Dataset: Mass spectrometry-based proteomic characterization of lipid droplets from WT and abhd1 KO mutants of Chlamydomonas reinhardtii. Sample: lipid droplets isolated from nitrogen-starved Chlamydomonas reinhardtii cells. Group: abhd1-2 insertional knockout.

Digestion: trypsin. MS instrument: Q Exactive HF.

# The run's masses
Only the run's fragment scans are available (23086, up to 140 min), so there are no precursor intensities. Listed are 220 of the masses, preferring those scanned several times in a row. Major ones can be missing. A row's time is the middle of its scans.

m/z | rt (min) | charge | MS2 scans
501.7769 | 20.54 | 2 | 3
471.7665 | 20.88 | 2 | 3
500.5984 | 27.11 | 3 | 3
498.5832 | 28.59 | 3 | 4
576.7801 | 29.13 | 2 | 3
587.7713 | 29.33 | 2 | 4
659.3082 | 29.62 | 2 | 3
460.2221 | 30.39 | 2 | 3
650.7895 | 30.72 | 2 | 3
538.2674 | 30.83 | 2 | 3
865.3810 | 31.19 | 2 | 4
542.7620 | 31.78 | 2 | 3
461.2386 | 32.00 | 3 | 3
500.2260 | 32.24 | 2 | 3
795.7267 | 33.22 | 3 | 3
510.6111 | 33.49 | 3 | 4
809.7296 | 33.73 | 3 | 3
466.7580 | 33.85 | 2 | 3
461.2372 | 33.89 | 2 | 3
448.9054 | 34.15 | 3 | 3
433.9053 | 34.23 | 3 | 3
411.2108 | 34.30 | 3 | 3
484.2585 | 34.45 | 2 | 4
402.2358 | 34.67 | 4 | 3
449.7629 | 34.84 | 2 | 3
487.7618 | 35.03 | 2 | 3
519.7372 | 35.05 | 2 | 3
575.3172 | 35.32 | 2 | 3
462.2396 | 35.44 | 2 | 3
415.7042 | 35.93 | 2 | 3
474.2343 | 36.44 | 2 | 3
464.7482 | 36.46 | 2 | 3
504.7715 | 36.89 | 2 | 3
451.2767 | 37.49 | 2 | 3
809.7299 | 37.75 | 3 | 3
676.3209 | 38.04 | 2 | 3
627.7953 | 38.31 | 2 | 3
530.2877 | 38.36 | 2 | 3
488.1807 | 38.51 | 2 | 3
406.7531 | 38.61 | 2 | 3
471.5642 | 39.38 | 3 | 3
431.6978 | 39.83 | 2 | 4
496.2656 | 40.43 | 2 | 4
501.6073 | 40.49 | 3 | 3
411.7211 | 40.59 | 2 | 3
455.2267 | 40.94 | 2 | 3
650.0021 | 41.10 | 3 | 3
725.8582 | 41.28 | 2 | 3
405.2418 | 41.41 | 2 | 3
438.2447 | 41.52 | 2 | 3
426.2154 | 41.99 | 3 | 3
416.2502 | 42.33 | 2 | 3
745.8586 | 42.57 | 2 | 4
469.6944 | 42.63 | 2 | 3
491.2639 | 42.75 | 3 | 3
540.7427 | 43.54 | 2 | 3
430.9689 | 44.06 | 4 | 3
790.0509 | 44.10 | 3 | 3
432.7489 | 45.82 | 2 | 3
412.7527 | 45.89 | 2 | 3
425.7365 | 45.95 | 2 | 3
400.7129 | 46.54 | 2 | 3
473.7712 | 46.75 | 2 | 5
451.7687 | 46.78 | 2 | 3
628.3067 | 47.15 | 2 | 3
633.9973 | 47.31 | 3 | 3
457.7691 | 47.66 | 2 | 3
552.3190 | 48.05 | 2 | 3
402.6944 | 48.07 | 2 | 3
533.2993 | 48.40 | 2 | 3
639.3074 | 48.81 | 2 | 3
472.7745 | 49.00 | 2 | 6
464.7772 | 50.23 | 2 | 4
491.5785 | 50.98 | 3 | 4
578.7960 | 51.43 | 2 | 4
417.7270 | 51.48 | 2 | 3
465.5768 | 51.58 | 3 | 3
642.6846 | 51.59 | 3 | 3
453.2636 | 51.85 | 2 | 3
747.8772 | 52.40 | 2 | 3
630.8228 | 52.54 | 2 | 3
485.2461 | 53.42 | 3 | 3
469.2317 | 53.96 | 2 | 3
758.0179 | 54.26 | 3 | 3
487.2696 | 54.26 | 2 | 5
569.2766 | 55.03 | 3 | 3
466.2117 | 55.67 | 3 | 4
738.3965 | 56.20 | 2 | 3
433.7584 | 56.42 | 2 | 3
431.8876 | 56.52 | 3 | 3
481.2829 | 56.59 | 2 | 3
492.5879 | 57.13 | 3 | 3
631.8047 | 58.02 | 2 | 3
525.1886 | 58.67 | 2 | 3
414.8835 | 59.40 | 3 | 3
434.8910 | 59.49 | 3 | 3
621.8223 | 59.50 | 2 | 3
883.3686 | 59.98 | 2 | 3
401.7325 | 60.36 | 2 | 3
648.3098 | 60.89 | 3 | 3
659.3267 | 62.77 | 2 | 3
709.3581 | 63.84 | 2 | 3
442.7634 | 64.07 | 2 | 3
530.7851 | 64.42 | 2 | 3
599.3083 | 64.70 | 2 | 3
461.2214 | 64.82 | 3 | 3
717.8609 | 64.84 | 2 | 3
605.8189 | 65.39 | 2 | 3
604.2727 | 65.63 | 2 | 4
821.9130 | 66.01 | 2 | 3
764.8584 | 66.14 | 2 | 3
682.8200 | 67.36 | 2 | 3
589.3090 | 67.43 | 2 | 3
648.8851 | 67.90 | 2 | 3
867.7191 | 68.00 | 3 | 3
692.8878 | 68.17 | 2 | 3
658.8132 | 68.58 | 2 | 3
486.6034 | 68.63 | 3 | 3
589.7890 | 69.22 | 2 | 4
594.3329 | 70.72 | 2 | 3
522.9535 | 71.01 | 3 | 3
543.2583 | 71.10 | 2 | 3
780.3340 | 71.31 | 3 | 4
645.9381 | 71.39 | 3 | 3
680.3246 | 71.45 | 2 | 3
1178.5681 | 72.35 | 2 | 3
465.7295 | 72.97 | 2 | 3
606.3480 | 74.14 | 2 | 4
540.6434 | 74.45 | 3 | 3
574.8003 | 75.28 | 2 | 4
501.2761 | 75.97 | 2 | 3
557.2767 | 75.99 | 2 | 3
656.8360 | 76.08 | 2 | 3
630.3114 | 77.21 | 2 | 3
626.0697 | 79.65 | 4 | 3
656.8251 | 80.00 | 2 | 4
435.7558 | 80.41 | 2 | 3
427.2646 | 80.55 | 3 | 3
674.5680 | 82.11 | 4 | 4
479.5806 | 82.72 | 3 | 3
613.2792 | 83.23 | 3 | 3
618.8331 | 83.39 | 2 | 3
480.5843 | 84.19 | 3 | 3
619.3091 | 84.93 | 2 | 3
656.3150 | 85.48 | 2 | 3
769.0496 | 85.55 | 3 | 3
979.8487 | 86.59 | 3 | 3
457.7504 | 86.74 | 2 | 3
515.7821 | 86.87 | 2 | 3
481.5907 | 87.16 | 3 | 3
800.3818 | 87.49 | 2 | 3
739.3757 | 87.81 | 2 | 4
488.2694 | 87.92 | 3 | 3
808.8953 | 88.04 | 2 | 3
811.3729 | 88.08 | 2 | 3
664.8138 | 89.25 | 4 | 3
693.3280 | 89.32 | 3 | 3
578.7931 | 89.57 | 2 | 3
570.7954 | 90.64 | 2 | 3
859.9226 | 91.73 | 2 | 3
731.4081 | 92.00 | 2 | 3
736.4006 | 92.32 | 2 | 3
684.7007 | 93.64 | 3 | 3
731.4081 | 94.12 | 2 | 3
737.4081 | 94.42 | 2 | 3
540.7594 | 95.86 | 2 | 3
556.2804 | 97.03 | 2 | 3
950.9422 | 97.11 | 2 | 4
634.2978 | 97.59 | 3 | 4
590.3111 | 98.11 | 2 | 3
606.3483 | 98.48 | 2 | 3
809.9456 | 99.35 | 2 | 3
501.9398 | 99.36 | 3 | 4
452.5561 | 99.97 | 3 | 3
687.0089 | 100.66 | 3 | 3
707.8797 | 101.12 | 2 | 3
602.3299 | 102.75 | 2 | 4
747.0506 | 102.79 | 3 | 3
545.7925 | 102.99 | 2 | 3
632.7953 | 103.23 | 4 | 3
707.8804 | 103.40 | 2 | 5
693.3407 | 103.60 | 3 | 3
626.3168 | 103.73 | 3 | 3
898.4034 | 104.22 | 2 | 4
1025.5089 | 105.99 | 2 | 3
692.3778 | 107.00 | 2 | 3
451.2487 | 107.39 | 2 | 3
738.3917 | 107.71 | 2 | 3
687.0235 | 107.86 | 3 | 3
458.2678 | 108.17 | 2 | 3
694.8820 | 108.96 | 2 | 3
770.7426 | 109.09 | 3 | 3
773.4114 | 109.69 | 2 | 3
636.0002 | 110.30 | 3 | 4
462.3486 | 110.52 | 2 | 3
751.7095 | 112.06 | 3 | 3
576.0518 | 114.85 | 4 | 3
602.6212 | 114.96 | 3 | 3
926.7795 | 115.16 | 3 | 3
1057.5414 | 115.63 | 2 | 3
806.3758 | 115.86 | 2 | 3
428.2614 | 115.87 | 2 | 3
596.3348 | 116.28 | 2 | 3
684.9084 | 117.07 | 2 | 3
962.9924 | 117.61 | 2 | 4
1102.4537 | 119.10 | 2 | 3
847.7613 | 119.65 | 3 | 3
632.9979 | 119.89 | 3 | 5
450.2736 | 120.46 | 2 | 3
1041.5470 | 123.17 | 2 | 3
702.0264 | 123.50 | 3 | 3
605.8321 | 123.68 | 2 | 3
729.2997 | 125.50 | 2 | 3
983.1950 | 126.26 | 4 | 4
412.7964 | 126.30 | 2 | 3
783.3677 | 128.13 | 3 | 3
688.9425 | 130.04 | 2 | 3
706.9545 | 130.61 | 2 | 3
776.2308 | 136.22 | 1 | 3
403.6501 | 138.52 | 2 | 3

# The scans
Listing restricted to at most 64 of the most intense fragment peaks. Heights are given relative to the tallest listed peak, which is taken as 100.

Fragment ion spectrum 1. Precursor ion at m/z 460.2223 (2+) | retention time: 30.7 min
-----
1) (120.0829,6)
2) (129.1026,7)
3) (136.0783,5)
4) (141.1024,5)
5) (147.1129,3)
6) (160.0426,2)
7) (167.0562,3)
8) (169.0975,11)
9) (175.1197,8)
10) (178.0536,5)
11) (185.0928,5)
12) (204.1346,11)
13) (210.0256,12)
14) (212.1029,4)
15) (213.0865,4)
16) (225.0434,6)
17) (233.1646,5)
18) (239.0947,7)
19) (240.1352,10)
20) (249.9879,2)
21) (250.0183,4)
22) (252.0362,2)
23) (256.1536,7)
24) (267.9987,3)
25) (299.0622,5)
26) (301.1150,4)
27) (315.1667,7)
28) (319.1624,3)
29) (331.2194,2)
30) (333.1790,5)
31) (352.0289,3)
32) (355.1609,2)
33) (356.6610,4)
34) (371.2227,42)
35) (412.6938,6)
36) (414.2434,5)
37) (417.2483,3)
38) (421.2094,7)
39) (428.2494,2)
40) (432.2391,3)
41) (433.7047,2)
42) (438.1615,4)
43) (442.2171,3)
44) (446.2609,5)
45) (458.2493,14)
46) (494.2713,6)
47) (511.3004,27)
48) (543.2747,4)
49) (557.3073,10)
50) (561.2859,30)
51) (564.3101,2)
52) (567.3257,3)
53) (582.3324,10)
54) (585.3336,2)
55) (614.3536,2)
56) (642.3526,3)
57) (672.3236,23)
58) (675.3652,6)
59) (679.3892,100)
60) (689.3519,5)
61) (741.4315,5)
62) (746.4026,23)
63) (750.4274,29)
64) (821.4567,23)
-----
Proposed sequence: [Acetyl]-STQDLEGK, 99%
Source protein: Uncharacterized protein (CHLRE_16g685400v5, A8ISA5)
Peak assignments:
| m/z | ion |
|---|---|
| 147.1129 | y1 |
| 204.1346 | y2 |
| 333.1790 | y3 |
| 446.2609 | y4 |
| 561.2859 | y5 |
| 689.3519 | y6 |
| 129.1026 | y1-H2O |
| 315.1667 | y3-H2O |
| 428.2494 | y4-H2O |
| 543.2747 | y5-H2O |
| 672.3236 | y6-NH3 |
| 213.0865 | b2-H2O |

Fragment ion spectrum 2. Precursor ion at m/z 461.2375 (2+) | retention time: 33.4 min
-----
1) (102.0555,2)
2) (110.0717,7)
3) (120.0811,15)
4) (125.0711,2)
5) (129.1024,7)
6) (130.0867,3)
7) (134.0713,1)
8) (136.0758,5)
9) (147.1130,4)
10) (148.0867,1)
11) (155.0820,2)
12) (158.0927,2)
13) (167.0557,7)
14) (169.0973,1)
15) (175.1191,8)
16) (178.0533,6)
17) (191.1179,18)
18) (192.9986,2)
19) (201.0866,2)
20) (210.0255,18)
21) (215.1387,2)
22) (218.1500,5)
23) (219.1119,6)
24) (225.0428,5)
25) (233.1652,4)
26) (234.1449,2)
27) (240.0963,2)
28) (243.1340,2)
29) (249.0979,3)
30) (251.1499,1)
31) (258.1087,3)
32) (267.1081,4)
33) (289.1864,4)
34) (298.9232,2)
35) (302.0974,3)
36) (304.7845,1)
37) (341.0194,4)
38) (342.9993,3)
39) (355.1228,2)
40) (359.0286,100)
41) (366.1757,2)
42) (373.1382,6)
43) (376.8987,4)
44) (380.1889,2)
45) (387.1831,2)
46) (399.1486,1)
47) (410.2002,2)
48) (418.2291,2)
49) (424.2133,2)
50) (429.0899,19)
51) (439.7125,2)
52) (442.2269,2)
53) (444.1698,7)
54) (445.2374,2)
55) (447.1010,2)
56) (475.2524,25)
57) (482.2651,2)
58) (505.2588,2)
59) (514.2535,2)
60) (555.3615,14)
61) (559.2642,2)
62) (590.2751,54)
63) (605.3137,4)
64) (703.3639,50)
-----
Proposed sequence: AFIDGEAAK, 99%
Source protein: Uncharacterized protein (CHLRE_09g398700v5, A0A2K3DCZ6)
Peak assignments:
| m/z | ion |
|---|---|
| 147.1130 | y1 |
| 218.1500 | y2 |
| 289.1864 | y3 |
| 418.2291 | y4 |
| 475.2524 | y5 |
| 590.2751 | y6 |
| 703.3639 | y7 |
| 219.1119 | b2 |
| 129.1024 | y1-H2O |
| 130.0867 | y1-NH3 |
| 191.1179 | a2 |
| 240.0963 | int(GEA-H2O) |
| 258.1087 | int(GEA) |
| 302.0974 | int(DGE) |
| 373.1382 | int(DGEA) |
| 102.0555 | imm(E) |
| 120.0811 | imm(F) |

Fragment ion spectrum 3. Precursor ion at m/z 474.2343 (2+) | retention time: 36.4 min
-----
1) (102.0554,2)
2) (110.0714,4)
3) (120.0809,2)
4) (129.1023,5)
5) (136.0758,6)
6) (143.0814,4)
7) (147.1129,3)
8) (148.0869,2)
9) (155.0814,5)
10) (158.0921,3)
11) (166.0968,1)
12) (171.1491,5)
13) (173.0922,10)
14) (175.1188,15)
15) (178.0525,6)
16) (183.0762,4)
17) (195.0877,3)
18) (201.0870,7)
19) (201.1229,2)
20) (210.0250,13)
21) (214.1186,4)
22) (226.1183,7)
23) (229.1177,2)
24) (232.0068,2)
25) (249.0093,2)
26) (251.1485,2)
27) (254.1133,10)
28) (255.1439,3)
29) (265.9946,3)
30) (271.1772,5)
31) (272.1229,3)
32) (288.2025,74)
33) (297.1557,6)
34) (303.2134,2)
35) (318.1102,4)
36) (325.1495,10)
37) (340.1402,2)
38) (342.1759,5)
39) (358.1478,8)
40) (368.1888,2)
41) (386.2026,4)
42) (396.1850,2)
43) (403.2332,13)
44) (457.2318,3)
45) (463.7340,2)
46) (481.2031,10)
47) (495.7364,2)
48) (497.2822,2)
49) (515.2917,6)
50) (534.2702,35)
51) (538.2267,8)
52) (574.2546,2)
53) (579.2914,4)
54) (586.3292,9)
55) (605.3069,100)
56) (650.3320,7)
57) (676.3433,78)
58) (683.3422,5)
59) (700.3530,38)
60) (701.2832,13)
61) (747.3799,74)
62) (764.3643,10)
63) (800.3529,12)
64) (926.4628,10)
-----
Proposed sequence: EAAAAMDLR, 99%
Source protein: Alpha-1,3/1,6-mannosyltransferase ALG2 (CHLRE_02g095147v5, A0A2K3E1V4)
Peak assignments:
| m/z | ion |
|---|---|
| 175.1188 | y1 |
| 288.2025 | y2 |
| 403.2332 | y3 |
| 534.2702 | y4 |
| 605.3069 | y5 |
| 676.3433 | y6 |
| 747.3799 | y7 |
| 201.0870 | b2 |
| 272.1229 | b3 |
| 158.0921 | y1-NH3 |
| 271.1772 | y2-NH3 |
| 386.2026 | y3-NH3 |
| 183.0762 | b2-H2O |
| 254.1133 | b3-H2O |
| 325.1495 | b4-H2O |
| 396.1850 | b5-H2O |
| 102.0554 | a1 |
| 173.0922 | a2 |
| 143.0814 | int(AA) |
| 201.1229 | int(DL-CO) |
| 214.1186 | int(AAA) |
| 229.1177 | int(DL) |
| 318.1102 | int(AMD) |

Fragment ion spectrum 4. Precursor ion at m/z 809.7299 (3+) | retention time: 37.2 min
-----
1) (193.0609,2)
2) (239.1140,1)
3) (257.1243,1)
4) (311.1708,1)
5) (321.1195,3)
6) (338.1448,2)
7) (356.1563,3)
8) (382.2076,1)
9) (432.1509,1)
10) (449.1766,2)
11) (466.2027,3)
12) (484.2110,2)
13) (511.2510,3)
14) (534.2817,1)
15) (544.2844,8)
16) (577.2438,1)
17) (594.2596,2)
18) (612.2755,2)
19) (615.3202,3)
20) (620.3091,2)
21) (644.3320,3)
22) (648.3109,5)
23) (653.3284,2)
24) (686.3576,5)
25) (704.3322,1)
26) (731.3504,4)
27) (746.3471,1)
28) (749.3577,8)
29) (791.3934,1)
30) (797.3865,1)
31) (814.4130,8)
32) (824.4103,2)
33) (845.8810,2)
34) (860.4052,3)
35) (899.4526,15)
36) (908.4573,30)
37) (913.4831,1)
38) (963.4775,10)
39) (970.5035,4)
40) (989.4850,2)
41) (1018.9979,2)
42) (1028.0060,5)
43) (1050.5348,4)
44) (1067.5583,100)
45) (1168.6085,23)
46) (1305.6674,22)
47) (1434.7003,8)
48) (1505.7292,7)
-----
Proposed sequence: [Acetyl]-QGQQQPAAAAEHTPGVQAAPTGNR, 85%
Source protein: Uncharacterized protein (CHLRE_06g278102v5, A0A2K3DNW4)
Peak assignments:
| m/z | ion |
|---|---|
| 544.2844 | y5 |
| 615.3202 | y6 |
| 686.3576 | y7 |
| 814.4130 | y8 |
| 913.4831 | y9 |
| 970.5035 | y10 |
| 1067.5583 | y11 |
| 534.2817 | y11++ |
| 1168.6085 | y12 |
| 1305.6674 | y13 |
| 653.3284 | y13++ |
| 1434.7003 | y14 |
| 1505.7292 | y15 |
| 824.4103 | y17++ |
| 908.4573 | y19++ |
| 356.1563 | b3 |
| 484.2110 | b4 |
| 612.2755 | b5 |
| 797.3865 | y8-NH3 |
| 1050.5348 | y11-NH3 |
| 644.3320 | y13-H2O++ |
| 899.4526 | y19-H2O++ |
| 963.4775 | y20-H2O++ |
| 1028.0060 | y21-NH3++ |
| 338.1448 | b3-H2O |
| 466.2027 | b4-H2O |
| 594.2596 | b5-H2O |
| 239.1140 | int(HT) |
| 257.1243 | int(QQ) |
| 311.1708 | int(PAAA) |
| 382.2076 | int(PGVQ) |
| 511.2510 | int(PAAAAE) |

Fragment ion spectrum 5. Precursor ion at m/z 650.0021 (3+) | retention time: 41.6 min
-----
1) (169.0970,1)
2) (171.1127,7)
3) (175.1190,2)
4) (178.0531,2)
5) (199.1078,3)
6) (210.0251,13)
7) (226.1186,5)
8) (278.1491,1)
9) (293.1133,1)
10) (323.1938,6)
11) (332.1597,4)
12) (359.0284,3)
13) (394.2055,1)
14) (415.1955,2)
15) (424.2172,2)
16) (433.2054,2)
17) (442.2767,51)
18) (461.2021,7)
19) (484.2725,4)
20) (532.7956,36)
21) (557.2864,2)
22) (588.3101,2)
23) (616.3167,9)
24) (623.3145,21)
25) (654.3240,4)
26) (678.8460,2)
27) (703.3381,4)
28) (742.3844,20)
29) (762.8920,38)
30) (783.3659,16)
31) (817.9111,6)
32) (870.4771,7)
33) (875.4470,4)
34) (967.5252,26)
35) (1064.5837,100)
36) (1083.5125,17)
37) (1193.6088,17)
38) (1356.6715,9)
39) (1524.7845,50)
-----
Proposed sequence: TPPQPAYEPPKGQDPAVR, 99%
Source protein: Uncharacterized protein (CHLRE_16g685700v5, A8ISB6)
Peak assignments:
| m/z | ion |
|---|---|
| 175.1190 | y1 |
| 442.2767 | y4 |
| 742.3844 | y7 |
| 870.4771 | y8 |
| 967.5252 | y9 |
| 484.2725 | y9++ |
| 1064.5837 | y10 |
| 532.7956 | y10++ |
| 1193.6088 | y11 |
| 1356.6715 | y12 |
| 678.8460 | y12++ |
| 1524.7845 | y14 |
| 762.8920 | y14++ |
| 875.4470 | y16++ |
| 616.3167 | y17+++ |
| 199.1078 | b2 |
| 424.2172 | b4 |
| 588.3101 | y11-H2O++ |
| 817.9111 | y15-H2O++ |
| 278.1491 | b3-H2O |
| 623.3145 | b12-H2O++ |
| 171.1127 | a2 |
| 169.0970 | int(PA) |
| 226.1186 | int(PQ) |
| 293.1133 | int(YE) |
| 332.1597 | int(PAY) |
| 394.2055 | int(PQPA) |
| 461.2021 | int(PAYE) |
| 654.3240 | int(PPQPAY) |

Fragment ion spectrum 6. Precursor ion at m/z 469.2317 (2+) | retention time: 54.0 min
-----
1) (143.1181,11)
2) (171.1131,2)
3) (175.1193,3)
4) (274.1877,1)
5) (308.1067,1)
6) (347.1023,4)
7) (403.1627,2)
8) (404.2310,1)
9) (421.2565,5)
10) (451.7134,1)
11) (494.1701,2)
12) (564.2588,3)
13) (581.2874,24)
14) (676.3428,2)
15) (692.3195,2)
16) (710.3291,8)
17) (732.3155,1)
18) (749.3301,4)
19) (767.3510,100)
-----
Proposed sequence: GIGEC[Carbamidomethyl]FVR, 99%
Source protein: ADP,ATP carrier protein (ABT, P27080)
Peak assignments:
| m/z | ion |
|---|---|
| 175.1193 | y1 |
| 274.1877 | y2 |
| 421.2565 | y3 |
| 581.2874 | y4 |
| 710.3291 | y5 |
| 767.3510 | y6 |
| 171.1131 | b2 |
| 404.2310 | y3-NH3 |
| 564.2588 | y4-NH3 |
| 692.3195 | y5-H2O |
| 143.1181 | a2 |
| 308.1067 | int(C[Carbamidomethyl]F) |
| 347.1023 | int(GEC[Carbamidomethyl]) |
| 494.1701 | int(GEC[Carbamidomethyl]F) |

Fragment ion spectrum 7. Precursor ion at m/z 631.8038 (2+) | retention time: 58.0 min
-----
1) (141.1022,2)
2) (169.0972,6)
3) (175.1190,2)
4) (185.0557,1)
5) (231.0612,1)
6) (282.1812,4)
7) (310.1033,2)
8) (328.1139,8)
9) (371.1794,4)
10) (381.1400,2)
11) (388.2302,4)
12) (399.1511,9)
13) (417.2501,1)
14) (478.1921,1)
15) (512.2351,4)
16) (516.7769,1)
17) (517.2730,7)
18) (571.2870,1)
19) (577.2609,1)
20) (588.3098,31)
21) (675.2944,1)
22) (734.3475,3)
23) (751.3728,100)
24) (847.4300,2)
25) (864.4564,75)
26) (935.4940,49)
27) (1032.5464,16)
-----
Proposed sequence: DDPALYAENVR, 99%
Source protein: Phospholipid/glycerol acyltransferase domain-containing protein (CHLRE_17g707300v5, A0A2K3CPD5)
Peak assignments:
| m/z | ion |
|---|---|
| 175.1190 | y1 |
| 388.2302 | y3 |
| 517.2730 | y4 |
| 588.3098 | y5 |
| 751.3728 | y6 |
| 864.4564 | y7 |
| 935.4940 | y8 |
| 1032.5464 | y9 |
| 516.7769 | y9++ |
| 231.0612 | b2 |
| 328.1139 | b3 |
| 399.1511 | b4 |
| 512.2351 | b5 |
| 675.2944 | b6 |
| 571.2870 | y5-NH3 |
| 734.3475 | y6-NH3 |
| 847.4300 | y7-NH3 |
| 310.1033 | b3-H2O |
| 381.1400 | b4-H2O |
| 141.1022 | int(PA-CO) |
| 169.0972 | int(PA) |
| 282.1812 | int(PAL) |
| 478.1921 | int(YAEN) |

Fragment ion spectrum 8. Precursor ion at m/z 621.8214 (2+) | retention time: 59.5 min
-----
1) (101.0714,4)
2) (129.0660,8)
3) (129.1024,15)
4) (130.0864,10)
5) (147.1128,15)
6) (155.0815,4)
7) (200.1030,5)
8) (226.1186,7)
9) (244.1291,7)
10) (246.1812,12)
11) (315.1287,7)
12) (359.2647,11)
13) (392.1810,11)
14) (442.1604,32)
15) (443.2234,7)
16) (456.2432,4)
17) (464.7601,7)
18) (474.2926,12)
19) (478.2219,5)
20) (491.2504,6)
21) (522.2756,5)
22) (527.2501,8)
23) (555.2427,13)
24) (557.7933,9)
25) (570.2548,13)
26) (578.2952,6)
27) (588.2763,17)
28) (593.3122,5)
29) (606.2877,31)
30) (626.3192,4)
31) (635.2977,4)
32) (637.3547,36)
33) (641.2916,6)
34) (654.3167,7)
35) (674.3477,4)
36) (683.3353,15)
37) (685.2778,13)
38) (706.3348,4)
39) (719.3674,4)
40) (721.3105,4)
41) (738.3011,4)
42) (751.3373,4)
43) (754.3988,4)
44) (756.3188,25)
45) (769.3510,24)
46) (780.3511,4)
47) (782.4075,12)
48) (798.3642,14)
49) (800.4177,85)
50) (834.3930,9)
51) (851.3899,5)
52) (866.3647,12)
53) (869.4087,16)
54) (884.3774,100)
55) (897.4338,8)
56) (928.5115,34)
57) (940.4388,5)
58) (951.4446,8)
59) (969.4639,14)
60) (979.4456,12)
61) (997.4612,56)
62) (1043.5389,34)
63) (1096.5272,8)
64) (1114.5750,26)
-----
Proposed sequence: GAADKYYDLVK, 99%
Source protein: Uncharacterized protein (CHLRE_09g405500v5, A0A2K3DF70)
Peak assignments:
| m/z | ion |
|---|---|
| 147.1128 | y1 |
| 246.1812 | y2 |
| 359.2647 | y3 |
| 474.2926 | y4 |
| 637.3547 | y5 |
| 800.4177 | y6 |
| 928.5115 | y7 |
| 464.7601 | y7++ |
| 1043.5389 | y8 |
| 522.2756 | y8++ |
| 1114.5750 | y9 |
| 557.7933 | y9++ |
| 593.3122 | y10++ |
| 129.0660 | b2 |
| 200.1030 | b3 |
| 315.1287 | b4 |
| 443.2234 | b5 |
| 606.2877 | b6 |
| 769.3510 | b7 |
| 884.3774 | b8 |
| 997.4612 | b9 |
| 1096.5272 | b10 |
| 129.1024 | y1-H2O |
| 130.0864 | y1-NH3 |
| 782.4075 | y6-H2O |
| 456.2432 | y7-NH3++ |
| 588.2763 | b6-H2O |
| 751.3373 | b7-H2O |
| 866.3647 | b8-H2O |
| 979.4456 | b9-H2O |
| 101.0714 | a2 |
| 578.2952 | a6 |
| 969.4639 | a9 |
| 244.1291 | int(DK) |
| 392.1810 | int(YDL) |
| 442.1604 | int(YYD) |
| 491.2504 | int(YDLV) |
| 555.2427 | int(YYDL) |
| 570.2548 | int(DKYY) |

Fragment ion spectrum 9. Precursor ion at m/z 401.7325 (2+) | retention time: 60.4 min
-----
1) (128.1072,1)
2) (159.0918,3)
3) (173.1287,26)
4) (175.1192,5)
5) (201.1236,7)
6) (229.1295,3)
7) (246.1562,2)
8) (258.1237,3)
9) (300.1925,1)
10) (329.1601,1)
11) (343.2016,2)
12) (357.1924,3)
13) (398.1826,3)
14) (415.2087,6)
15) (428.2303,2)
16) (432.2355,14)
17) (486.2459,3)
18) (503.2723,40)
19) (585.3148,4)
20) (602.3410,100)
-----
Proposed sequence: SIVAWAR, 99%
Source protein: Uncharacterized protein (CHLRE_02g073600v5, A8I9S4)
Peak assignments:
| m/z | ion |
|---|---|
| 175.1192 | y1 |
| 246.1562 | y2 |
| 432.2355 | y3 |
| 503.2723 | y4 |
| 602.3410 | y5 |
| 201.1236 | b2 |
| 300.1925 | b3 |
| 229.1295 | y2-NH3 |
| 415.2087 | y3-NH3 |
| 486.2459 | y4-NH3 |
| 585.3148 | y5-NH3 |
| 173.1287 | a2 |
| 258.1237 | int(AW) |
| 329.1601 | int(AWA) |
| 357.1924 | int(VAW) |
| 428.2303 | int(VAWA) |
| 159.0918 | imm(W) |

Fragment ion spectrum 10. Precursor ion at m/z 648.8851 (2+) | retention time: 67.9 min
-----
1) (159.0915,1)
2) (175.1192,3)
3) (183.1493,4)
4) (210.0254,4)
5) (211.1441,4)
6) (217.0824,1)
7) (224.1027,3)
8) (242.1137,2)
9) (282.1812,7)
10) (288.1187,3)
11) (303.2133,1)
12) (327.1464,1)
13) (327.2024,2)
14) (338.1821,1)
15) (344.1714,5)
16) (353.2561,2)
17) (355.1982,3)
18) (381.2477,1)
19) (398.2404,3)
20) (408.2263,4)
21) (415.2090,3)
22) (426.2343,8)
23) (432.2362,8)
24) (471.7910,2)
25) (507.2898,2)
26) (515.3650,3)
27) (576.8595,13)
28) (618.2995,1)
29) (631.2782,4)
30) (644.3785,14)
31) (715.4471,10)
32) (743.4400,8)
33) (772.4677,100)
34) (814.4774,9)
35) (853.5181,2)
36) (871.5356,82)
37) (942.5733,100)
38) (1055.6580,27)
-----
Proposed sequence: GSPLAVGAEIVRK, 99%
Source protein: Mitochondrial substrate carrier protein (CHLRE_16g672650v5, A0A2K3CVN0)
Peak assignments:
| m/z | ion |
|---|---|
| 303.2133 | y2 |
| 515.3650 | y4 |
| 715.4471 | y6 |
| 772.4677 | y7 |
| 871.5356 | y8 |
| 942.5733 | y9 |
| 471.7910 | y9++ |
| 1055.6580 | y10 |
| 576.8595 | y11++ |
| 242.1137 | b3 |
| 355.1982 | b4 |
| 426.2343 | b5 |
| 853.5181 | y8-H2O |
| 224.1027 | b3-H2O |
| 408.2263 | b5-H2O |
| 507.2898 | b6-H2O |
| 327.2024 | a4 |
| 398.2404 | a5 |
| 183.1493 | int(PL-CO) |
| 211.1441 | int(PL) |
| 282.1812 | int(PLA) |
| 381.2477 | int(PLAV) |

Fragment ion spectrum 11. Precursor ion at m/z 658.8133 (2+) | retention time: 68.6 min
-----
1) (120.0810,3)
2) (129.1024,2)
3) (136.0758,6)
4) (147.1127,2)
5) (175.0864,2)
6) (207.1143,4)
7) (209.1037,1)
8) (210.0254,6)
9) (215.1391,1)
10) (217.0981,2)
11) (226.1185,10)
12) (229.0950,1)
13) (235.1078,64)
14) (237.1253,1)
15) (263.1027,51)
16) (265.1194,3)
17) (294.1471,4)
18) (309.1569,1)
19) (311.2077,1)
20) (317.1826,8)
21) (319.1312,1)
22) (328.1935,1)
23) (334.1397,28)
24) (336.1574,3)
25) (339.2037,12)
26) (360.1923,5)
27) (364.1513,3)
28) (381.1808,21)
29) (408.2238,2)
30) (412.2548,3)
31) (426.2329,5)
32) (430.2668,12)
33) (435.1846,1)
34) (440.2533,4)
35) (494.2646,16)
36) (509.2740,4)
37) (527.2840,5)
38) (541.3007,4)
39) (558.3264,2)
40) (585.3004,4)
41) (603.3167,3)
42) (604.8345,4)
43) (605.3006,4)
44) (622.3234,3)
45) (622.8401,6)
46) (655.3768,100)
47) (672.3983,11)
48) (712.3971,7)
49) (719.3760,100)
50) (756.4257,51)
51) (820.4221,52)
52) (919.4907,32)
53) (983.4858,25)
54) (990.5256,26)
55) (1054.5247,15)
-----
Proposed sequence: DFAYTPQISM[Oxidation]K, 99%
Source protein: 3-beta hydroxysteroid dehydrogenase/isomerase domain-containing protein (CHLRE_12g518650v5, A8J664)
Peak assignments:
| m/z | ion |
|---|---|
| 147.1127 | y1 |
| 294.1471 | y2 |
| 381.1808 | y3 |
| 494.2646 | y4 |
| 622.3234 | y5 |
| 719.3760 | y6 |
| 360.1923 | y6++ |
| 820.4221 | y7 |
| 983.4858 | y8 |
| 1054.5247 | y9 |
| 263.1027 | b2 |
| 334.1397 | b3 |
| 129.1024 | y1-H2O |
| 317.1826 | y3-CH4SO |
| 364.1513 | y3-NH3 |
| 430.2668 | y4-CH4SO |
| 558.3264 | y5-CH4SO |
| 605.3006 | y5-NH3 |
| 655.3768 | y6-CH4SO |
| 328.1935 | y6-CH4SO++ |
| 756.4257 | y7-CH4SO |
| 919.4907 | y8-CH4SO |
| 990.5256 | y9-CH4SO |
| 235.1078 | a2 |
| 226.1185 | int(PQ) |
| 237.1253 | int(YT-CO) |
| 265.1194 | int(YT) |
| 336.1574 | int(AYT) |
| 339.2037 | int(PQI) |
| 426.2329 | int(PQIS) |
| 440.2533 | int(TPQI) |
| 120.0810 | imm(F) |
| 136.0758 | imm(Y) |

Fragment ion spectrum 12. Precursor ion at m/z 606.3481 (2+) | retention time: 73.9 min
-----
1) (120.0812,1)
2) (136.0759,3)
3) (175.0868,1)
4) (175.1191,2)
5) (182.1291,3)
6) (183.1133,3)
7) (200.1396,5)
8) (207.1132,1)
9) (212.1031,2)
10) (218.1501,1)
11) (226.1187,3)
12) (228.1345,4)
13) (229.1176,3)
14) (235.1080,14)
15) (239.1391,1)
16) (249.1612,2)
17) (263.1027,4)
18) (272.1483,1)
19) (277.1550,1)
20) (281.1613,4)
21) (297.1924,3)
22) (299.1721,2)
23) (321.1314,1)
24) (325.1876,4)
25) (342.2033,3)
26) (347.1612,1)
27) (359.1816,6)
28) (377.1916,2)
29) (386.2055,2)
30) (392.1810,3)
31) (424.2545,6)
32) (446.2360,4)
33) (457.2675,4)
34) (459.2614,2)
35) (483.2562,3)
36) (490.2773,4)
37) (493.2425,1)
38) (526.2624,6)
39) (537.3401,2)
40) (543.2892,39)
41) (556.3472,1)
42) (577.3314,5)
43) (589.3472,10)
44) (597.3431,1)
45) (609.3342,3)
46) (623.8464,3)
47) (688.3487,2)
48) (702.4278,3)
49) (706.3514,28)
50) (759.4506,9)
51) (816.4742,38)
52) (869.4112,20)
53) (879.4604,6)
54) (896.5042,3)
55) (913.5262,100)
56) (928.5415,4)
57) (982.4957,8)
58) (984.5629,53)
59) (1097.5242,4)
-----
Proposed sequence: QVAPGGIVIW[Oxidation]R, 90%
Source protein: Betaine lipid synthase (BTA1, Q6DN05)
Peak assignments:
| m/z | ion |
|---|---|
| 175.1191 | y1 |
| 377.1916 | y2 |
| 490.2773 | y3 |
| 589.3472 | y4 |
| 702.4278 | y5 |
| 759.4506 | y6 |
| 816.4742 | y7 |
| 913.5262 | y8 |
| 457.2675 | y8++ |
| 984.5629 | y9 |
| 228.1345 | b2 |
| 299.1721 | b3 |
| 359.1816 | y2-H2O |
| 896.5042 | y8-NH3 |
| 281.1613 | b3-H2O |
| 493.2425 | b6-NH3 |
| 200.1396 | a2 |
| 597.3431 | parent-H2O++ |
| 212.1031 | int(PGG) |
| 226.1187 | int(APG) |
| 325.1876 | int(VAPG) |
| 424.2545 | int(PGGIV) |
| 537.3401 | int(PGGIVI) |

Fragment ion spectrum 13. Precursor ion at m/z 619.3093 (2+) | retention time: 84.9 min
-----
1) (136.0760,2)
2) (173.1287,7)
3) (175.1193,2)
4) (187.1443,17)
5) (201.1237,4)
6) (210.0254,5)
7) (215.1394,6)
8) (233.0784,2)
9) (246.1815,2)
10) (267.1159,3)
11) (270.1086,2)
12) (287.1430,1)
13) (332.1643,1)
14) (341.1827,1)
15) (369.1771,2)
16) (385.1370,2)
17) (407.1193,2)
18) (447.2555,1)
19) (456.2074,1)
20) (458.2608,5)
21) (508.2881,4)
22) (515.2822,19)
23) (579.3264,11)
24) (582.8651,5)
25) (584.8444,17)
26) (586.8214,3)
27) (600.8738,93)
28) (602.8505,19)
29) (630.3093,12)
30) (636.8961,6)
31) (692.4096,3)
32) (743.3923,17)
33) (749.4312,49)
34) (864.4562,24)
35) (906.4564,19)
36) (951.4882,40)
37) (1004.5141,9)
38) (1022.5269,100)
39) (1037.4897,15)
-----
Proposed sequence: SLMYLDGPDVK, 99%
Source protein: ADP-ribosylglycohydrolase (CHLRE_11g477950v5, A0A2K3D8I0)
Peak assignments:
| m/z | ion |
|---|---|
| 246.1815 | y2 |
| 458.2608 | y4 |
| 515.2822 | y5 |
| 630.3093 | y6 |
| 743.3923 | y7 |
| 906.4564 | y8 |
| 1037.4897 | y9 |
| 201.1237 | b2 |
| 332.1643 | b3 |
| 173.1287 | a2 |
| 136.0760 | imm(Y) |
Probably co-isolated: TIASDGIAGLYR, charge 2, m/z 618.83; its peaks: y1 175.1193, b2 215.1394, y4 508.2881, y5 579.3264, y6 692.4096, y7 749.4312, y8 864.4562, y9 951.4882, y10 1022.5269

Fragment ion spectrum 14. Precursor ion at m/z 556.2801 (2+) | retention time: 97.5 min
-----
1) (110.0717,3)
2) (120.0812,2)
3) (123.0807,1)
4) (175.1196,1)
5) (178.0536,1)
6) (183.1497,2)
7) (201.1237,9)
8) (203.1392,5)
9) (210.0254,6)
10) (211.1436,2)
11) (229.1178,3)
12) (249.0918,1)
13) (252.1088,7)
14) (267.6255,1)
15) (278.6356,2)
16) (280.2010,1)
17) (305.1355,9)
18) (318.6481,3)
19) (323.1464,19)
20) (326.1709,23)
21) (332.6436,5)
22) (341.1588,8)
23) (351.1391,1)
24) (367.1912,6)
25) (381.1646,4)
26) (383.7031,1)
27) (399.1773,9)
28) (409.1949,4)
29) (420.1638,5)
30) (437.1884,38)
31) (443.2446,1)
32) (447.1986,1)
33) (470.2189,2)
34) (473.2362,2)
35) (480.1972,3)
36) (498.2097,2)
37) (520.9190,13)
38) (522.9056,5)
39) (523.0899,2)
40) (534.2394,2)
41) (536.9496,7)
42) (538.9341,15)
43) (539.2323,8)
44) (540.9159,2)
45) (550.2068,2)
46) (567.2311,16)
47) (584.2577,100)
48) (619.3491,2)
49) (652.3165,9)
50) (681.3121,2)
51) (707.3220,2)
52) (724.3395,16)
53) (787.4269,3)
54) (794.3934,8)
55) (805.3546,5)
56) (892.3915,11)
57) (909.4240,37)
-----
Proposed sequence: NAHNFPLDLA, 99%
Source protein: Photosystem II protein D1 (psbA, P07753)
Peak assignments:
| m/z | ion |
|---|---|
| 203.1392 | y2 |
| 323.1464 | b3 |
| 437.1884 | b4 |
| 584.2577 | b5 |
| 681.3121 | b6 |
| 341.1588 | b6++ |
| 794.3934 | b7 |
| 909.4240 | b8 |
| 305.1355 | b3-H2O |
| 420.1638 | b4-NH3 |
| 567.2311 | b5-NH3 |
| 332.6436 | b6-NH3++ |
| 892.3915 | b8-NH3 |
| 409.1949 | a4 |
| 183.1497 | int(PL-CO) |
| 201.1237 | int(LD-CO) |
| 211.1436 | int(PL) |
| 229.1178 | int(LD) |
| 252.1088 | int(HN) |
| 326.1709 | int(PLD) |
| 399.1773 | int(HNF) |
| 473.2362 | int(FPLD) |
| 110.0717 | imm(H) |
| 120.0812 | imm(F) |

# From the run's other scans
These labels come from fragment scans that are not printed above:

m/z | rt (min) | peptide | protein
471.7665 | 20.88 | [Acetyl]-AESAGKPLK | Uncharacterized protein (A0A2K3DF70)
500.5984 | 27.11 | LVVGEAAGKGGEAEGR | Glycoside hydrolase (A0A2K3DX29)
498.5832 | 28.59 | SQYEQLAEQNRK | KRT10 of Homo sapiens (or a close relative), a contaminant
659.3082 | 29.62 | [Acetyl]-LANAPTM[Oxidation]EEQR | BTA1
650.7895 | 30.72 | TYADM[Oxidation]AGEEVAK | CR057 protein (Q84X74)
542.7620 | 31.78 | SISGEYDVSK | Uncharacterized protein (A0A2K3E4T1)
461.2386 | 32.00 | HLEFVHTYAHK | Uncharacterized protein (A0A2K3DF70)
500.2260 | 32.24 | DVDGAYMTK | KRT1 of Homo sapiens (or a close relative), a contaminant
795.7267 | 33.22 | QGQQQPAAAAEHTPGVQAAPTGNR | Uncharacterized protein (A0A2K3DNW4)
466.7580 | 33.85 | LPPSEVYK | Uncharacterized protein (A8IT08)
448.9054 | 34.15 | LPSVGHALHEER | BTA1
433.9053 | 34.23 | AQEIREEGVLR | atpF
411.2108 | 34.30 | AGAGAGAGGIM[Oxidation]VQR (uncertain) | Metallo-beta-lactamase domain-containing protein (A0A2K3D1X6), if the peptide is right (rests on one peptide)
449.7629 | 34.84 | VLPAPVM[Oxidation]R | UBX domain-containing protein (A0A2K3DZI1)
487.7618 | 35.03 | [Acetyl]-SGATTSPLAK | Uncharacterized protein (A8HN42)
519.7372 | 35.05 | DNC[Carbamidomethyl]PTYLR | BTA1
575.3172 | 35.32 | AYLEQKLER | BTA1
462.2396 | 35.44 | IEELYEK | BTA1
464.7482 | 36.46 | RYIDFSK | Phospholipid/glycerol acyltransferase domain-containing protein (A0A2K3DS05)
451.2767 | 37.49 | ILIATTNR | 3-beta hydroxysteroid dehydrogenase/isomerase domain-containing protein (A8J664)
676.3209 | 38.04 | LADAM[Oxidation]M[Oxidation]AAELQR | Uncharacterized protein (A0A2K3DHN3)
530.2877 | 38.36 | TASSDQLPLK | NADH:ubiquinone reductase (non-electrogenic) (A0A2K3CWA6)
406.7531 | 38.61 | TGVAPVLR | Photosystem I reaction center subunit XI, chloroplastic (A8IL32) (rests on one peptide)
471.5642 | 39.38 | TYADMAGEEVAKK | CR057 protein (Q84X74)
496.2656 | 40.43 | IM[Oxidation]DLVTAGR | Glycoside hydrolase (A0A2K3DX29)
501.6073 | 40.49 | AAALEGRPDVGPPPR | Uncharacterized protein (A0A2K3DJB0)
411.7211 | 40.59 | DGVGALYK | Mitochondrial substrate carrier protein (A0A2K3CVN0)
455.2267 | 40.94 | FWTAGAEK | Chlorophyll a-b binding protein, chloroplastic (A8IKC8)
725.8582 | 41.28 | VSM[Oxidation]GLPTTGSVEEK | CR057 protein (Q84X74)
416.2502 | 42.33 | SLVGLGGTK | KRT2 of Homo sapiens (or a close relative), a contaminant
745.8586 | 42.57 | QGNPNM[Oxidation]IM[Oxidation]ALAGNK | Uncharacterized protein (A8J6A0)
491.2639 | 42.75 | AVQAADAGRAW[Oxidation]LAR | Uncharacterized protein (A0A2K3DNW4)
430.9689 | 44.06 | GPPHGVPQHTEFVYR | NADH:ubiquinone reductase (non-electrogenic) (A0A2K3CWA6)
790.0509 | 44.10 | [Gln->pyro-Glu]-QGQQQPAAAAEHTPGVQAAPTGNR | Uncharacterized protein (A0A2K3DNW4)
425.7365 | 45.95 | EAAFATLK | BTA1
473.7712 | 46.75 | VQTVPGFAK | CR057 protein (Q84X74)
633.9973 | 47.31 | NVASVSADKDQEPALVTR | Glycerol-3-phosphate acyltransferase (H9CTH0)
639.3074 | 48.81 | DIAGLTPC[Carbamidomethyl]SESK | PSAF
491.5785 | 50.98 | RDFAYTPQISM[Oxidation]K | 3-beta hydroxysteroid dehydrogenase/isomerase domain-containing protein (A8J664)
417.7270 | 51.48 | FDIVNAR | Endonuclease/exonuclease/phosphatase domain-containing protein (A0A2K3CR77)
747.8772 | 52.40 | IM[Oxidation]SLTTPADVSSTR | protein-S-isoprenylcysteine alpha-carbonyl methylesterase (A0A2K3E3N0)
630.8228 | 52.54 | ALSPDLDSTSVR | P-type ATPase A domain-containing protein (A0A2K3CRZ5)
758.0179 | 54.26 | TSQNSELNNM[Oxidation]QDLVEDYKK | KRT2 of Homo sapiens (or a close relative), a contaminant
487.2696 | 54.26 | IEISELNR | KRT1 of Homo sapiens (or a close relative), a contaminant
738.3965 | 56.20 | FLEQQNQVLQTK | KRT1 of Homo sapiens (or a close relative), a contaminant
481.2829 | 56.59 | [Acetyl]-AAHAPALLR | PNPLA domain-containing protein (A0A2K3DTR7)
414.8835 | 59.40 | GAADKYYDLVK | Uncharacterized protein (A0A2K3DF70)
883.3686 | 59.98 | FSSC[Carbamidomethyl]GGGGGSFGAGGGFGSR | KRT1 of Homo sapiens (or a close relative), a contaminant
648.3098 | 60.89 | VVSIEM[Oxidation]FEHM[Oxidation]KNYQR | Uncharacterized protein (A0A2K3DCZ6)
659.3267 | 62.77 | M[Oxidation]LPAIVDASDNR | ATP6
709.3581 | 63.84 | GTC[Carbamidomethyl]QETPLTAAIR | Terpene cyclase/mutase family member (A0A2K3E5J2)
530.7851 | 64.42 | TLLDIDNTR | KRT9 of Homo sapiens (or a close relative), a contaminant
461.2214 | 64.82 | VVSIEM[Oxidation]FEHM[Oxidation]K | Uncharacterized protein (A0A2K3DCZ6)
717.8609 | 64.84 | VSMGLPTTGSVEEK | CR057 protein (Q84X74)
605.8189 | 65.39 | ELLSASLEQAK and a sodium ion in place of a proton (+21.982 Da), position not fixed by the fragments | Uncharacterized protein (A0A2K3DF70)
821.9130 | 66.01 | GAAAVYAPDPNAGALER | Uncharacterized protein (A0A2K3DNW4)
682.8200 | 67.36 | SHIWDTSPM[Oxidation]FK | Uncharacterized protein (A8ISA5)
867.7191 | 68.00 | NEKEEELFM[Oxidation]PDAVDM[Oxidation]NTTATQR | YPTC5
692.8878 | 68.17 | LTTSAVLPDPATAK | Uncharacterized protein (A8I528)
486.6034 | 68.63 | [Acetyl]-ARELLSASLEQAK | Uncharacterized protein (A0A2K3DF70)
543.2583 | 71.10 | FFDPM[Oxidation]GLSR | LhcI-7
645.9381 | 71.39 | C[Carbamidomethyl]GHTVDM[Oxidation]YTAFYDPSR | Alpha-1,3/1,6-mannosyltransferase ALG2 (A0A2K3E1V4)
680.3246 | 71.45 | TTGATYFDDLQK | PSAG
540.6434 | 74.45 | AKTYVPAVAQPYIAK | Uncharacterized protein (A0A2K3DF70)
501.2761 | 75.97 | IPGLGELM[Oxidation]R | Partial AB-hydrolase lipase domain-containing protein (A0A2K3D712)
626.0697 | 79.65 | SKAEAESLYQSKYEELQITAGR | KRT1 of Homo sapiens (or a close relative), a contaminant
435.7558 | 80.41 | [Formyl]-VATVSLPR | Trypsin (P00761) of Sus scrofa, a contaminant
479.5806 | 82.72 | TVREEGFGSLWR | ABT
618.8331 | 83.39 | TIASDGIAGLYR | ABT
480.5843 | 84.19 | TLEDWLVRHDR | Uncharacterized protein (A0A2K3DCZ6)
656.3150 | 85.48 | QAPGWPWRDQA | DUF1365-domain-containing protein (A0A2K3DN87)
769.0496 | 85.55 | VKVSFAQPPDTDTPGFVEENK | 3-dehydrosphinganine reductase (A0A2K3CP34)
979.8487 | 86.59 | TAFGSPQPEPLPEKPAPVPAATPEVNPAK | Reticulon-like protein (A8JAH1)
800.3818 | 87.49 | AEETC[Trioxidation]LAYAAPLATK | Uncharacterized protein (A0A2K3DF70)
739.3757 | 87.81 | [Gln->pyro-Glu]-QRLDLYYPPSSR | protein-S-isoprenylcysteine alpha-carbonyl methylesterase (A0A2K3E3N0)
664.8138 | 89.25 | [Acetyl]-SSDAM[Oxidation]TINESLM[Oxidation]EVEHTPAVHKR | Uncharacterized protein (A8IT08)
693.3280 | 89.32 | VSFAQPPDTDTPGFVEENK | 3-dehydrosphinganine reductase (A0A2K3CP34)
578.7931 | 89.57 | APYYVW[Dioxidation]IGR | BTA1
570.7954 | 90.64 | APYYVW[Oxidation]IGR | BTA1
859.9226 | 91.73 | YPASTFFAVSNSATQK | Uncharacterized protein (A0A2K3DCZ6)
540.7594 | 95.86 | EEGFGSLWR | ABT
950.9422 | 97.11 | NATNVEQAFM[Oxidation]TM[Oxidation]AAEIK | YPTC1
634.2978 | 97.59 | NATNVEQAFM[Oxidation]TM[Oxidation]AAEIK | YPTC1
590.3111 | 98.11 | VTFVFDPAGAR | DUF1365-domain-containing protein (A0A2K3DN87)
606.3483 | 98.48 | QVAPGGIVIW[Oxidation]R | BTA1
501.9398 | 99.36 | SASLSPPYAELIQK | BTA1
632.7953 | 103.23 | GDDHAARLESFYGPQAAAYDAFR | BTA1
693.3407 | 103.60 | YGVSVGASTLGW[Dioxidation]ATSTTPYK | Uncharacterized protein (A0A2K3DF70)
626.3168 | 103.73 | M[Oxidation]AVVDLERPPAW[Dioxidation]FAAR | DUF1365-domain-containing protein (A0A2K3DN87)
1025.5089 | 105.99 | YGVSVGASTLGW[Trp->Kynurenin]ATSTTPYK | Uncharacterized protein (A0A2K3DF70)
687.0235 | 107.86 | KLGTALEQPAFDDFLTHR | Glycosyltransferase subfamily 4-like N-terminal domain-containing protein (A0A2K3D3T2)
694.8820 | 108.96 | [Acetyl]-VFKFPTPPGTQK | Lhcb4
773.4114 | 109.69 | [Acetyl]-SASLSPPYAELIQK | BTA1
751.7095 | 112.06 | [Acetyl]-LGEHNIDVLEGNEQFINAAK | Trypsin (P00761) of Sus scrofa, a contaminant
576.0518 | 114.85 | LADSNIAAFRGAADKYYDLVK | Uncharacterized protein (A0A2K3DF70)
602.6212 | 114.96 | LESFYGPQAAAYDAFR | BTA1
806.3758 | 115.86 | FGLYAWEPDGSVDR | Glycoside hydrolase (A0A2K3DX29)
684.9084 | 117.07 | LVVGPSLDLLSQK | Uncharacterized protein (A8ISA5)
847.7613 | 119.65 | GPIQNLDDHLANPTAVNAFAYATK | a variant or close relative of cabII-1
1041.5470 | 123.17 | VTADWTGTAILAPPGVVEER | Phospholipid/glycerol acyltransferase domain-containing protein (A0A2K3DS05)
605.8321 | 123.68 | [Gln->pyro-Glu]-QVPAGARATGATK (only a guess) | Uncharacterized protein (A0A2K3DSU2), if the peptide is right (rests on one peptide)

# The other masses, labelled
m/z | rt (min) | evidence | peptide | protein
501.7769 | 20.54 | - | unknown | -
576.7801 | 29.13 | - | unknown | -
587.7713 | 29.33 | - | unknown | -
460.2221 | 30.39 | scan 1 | [Acetyl]-STQDLEGK | Uncharacterized protein (A8ISA5)
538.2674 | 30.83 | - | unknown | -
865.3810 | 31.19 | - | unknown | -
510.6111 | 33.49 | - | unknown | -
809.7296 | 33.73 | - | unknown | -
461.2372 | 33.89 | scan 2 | AFIDGEAAK | Uncharacterized protein (A0A2K3DCZ6)
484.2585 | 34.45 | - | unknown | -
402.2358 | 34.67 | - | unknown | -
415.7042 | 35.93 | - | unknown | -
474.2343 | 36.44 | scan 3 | EAAAAMDLR | Alpha-1,3/1,6-mannosyltransferase ALG2 (A0A2K3E1V4)
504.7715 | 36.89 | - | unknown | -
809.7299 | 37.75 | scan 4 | [Acetyl]-QGQQQPAAAAEHTPGVQAAPTGNR | Uncharacterized protein (A0A2K3DNW4)
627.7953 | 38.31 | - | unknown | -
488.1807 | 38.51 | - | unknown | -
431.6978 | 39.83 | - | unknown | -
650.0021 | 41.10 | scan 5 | TPPQPAYEPPKGQDPAVR | Uncharacterized protein (A8ISB6)
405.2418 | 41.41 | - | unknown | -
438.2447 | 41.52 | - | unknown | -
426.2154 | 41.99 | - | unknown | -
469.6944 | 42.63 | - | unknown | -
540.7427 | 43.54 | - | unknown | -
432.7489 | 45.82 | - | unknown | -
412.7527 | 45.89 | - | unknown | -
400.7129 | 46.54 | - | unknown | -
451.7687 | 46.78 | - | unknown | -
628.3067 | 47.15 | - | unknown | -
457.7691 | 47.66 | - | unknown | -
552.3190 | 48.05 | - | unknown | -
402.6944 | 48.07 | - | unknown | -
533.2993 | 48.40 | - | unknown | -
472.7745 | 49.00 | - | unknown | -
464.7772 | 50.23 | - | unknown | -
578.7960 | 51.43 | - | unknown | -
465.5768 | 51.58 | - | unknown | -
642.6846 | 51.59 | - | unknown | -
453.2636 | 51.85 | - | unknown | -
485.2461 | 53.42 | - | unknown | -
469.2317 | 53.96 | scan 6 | GIGEC[Carbamidomethyl]FVR | ABT
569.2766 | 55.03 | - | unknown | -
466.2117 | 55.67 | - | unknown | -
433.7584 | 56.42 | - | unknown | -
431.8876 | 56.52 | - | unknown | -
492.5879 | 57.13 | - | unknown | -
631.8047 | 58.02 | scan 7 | DDPALYAENVR | Phospholipid/glycerol acyltransferase domain-containing protein (A0A2K3CPD5)
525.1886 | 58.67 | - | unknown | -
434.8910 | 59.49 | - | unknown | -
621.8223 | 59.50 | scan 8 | GAADKYYDLVK | Uncharacterized protein (A0A2K3DF70)
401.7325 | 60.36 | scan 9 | SIVAWAR | Uncharacterized protein (A8I9S4)
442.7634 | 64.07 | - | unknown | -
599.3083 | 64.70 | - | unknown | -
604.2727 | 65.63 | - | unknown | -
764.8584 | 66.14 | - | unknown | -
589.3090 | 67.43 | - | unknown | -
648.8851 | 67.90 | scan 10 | GSPLAVGAEIVRK | Mitochondrial substrate carrier protein (A0A2K3CVN0)
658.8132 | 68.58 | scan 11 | DFAYTPQISM[Oxidation]K | 3-beta hydroxysteroid dehydrogenase/isomerase domain-containing protein (A8J664)
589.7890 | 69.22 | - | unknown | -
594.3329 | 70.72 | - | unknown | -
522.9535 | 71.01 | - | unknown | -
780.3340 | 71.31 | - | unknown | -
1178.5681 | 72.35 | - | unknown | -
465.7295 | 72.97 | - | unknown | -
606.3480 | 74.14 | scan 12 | QVAPGGIVIW[Oxidation]R | BTA1
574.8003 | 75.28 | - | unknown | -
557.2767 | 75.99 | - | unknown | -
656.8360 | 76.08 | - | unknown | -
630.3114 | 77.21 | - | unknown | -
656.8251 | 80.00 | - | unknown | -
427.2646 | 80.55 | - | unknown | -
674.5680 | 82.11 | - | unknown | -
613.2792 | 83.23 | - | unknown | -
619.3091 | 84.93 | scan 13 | SLMYLDGPDVK | ADP-ribosylglycohydrolase (A0A2K3D8I0)
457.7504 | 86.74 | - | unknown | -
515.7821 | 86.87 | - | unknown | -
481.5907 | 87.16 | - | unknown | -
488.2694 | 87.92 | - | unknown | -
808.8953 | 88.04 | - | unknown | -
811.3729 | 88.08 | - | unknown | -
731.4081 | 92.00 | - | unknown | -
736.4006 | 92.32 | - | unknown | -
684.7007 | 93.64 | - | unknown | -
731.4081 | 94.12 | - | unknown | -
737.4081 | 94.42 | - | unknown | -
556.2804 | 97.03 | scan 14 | NAHNFPLDLA | psbA
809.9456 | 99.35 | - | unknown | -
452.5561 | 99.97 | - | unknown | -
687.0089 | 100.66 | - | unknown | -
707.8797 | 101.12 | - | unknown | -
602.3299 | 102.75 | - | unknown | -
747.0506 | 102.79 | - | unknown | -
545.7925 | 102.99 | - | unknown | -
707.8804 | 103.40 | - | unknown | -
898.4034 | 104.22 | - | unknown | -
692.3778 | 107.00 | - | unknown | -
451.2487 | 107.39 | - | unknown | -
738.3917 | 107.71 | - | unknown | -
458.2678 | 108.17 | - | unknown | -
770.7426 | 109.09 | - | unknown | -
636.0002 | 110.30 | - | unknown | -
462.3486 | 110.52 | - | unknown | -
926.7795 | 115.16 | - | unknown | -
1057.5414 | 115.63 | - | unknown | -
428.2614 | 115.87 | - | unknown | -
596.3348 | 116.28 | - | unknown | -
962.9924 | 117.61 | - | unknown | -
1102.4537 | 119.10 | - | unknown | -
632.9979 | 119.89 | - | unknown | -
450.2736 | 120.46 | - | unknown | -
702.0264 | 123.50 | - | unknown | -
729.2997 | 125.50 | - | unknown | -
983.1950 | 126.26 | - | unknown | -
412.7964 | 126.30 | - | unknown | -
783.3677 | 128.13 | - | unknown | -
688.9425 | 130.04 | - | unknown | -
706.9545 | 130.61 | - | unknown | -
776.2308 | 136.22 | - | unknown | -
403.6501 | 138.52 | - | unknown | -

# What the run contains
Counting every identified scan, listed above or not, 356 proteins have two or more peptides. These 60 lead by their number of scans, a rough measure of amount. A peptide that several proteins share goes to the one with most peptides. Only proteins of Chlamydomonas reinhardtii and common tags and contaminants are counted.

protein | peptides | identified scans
Uncharacterized protein (CHLRE_09g405500v5, A0A2K3DF70) | 50 | 316
Betaine lipid synthase (BTA1, Q6DN05) | 61 | 280
Keratin, type II cytoskeletal 1 (KRT1, P04264, Homo sapiens), a common contaminant | 56 | 139
Uncharacterized protein (CHLRE_09g398700v5, A0A2K3DCZ6) | 30 | 117
Keratin, type I cytoskeletal 9 (KRT9, P35527, Homo sapiens), a common contaminant | 32 | 96
Keratin, type I cytoskeletal 10 (KRT10, P13645, Homo sapiens), a common contaminant | 35 | 91
Phospholipid/glycerol acyltransferase domain-containing protein (CHLRE_05g248150v5, A0A2K3DS05) | 28 | 90
Uncharacterized protein (CHLRE_16g685400v5, A8ISA5) | 36 | 78
Glycoside hydrolase (CHLRE_03g171050v5, A0A2K3DX29) | 30 | 76
ADP,ATP carrier protein (ABT, P27080) | 27 | 70
Keratin, type II cytoskeletal 2 epidermal (KRT2, P35908, Homo sapiens), a common contaminant | 32 | 64
Trypsin (P00761, Sus scrofa), a common contaminant | 12 | 63
Chlorophyll a-b binding protein of LHCII type I, chloroplastic (cabII-1, P14273) | 19 | 61
3-beta hydroxysteroid dehydrogenase/isomerase domain-containing protein (CHLRE_12g518650v5, A8J664) | 22 | 53
protein-S-isoprenylcysteine alpha-carbonyl methylesterase (CHLRE_02g119050v5, A0A2K3E3N0) | 19 | 49
ADP-ribosylglycohydrolase (CHLRE_11g477950v5, A0A2K3D8I0) | 27 | 44
Alpha-1,3/1,6-mannosyltransferase ALG2 (CHLRE_02g095147v5, A0A2K3E1V4) | 21 | 44
Uncharacterized protein (CHLRE_06g278102v5, A0A2K3DNW4) | 8 | 43
Mitochondrial substrate carrier protein (CHLRE_16g672650v5, A0A2K3CVN0) | 19 | 41
DUF1365-domain-containing protein (CHLRE_06g269300v5, A0A2K3DN87) | 16 | 41
Glycerol-3-phosphate acyltransferase (CHLRE_06g273250v5, H9CTH0) | 17 | 40
CR057 protein (CHLRE_03g172300v5, Q84X74) | 15 | 38
Terpene cyclase/mutase family member (CHLRE_01g011100v5, A0A2K3E5J2) | 23 | 36
Keratin, type I cytoskeletal 14 (KRT14, P02533, Homo sapiens), a common contaminant | 22 | 36
GTP-binding protein YPTC1 (YPTC1, Q39571) | 14 | 35
Keratin, type II cytoskeletal 5 (KRT5, P13647, Homo sapiens), a common contaminant | 21 | 34
NADH:ubiquinone reductase (non-electrogenic) (CHLRE_16g691552v5, A0A2K3CWA6) | 20 | 33
Uncharacterized protein (CHLRE_05g241950v5, A8I528) | 17 | 33
PPM-type phosphatase domain-containing protein (CHLRE_04g212300v5, A0A2K3DTX8) | 18 | 32
Uncharacterized protein (CHLRE_04g223300v5, A8IT08) | 15 | 30
SAM domain-containing protein (CHLRE_10g419950v5, A0A2K3D937) | 14 | 30
Uridine 5'-monophosphate synthase (CHLRE_01g048950v5, A0A2K3E7W9) | 21 | 29
Long-chain-fatty-acid--CoA ligase (CHLRE_03g182050v5, A8JH58) | 17 | 29
SAC domain-containing protein (CHLRE_09g388750v5, A0A2K3DDN4) | 21 | 28
Long-chain-fatty-acid--CoA ligase (CHLRE_13g566650v5, A0A2K3CZB8) | 20 | 28
Phospholipid/glycerol acyltransferase domain-containing protein (CHLRE_17g707300v5, A0A2K3CPD5) | 16 | 28
AB hydrolase-1 domain-containing protein (CHLRE_06g278119v5, A0A2K3DNW7) | 13 | 28
H(+)-exporting diphosphatase (CHLRE_09g394436v5, A8J0B0) | 18 | 27
Chitin-binding type-2 domain-containing protein (CHLRE_08g363100v5, A0A2K3DGN6) | 17 | 27
3-dehydrosphinganine reductase (CHLRE_17g702750v5, A0A2K3CP34) | 14 | 27
Protochlorophyllide reductase, chloroplastic (PORA, Q39617) | 13 | 27
Mitochondrial proton/calcium exchanger protein (CHLRE_15g639150v5, A0A2K3CWS2) | 18 | 26
Glycosyltransferase subfamily 4-like N-terminal domain-containing protein (CHLRE_12g516550v5, A0A2K3D3T2) | 8 | 26
Elongation factor Tu, chloroplastic (CHLRE_12g498600v5, A0A2K3D3E1) | 16 | 25
Phosphodiesterase (CHLRE_13g603000v5, A0A2K3D180) | 16 | 25
Uncharacterized protein (CHLRE_03g196900v5, A8IWT7) | 13 | 25
UBX domain-containing protein (CHLRE_03g200100v5, A0A2K3DZI1) | 11 | 25
Phospholipid/glycerol acyltransferase domain-containing protein (CHLRE_10g460350v5, A0A2K3DBU6) | 13 | 24
Uncharacterized protein (CHLRE_02g073600v5, A8I9S4) | 2 | 23
Uncharacterized protein (CHLRE_01g013700v5, A8HPF4) | 13 | 22
ABC transporter domain-containing protein (CHLRE_15g637761v5, A0A2K3CWL4) | 16 | 21
SPX domain-containing protein (CHLRE_09g402775v5, A0A2K3DF66) | 15 | 20
GTP-binding protein YPTC5 (YPTC5, Q39573) | 13 | 20
ATP synthase subunit alpha (atpA, Q96550) | 13 | 20
Uncharacterized protein (CHLRE_08g375350v5, A0A2K3DHN3) | 11 | 20
Flagellar associated protein (CHLRE_02g081050v5, A0A2K3E0J7) | 14 | 19
Photosystem II CP47 reaction center protein (psbB, P37255) | 12 | 19
AB hydrolase-1 domain-containing protein (CHLRE_12g532200v5, A0A2K3D4X5) | 12 | 19
Gliding motility related CaM kinase (CHLRE_16g665364v5, Q6V8K6) | 14 | 18
Squalene monooxygenase (CHLRE_17g734644v5, A0A2K3CR99) | 11 | 18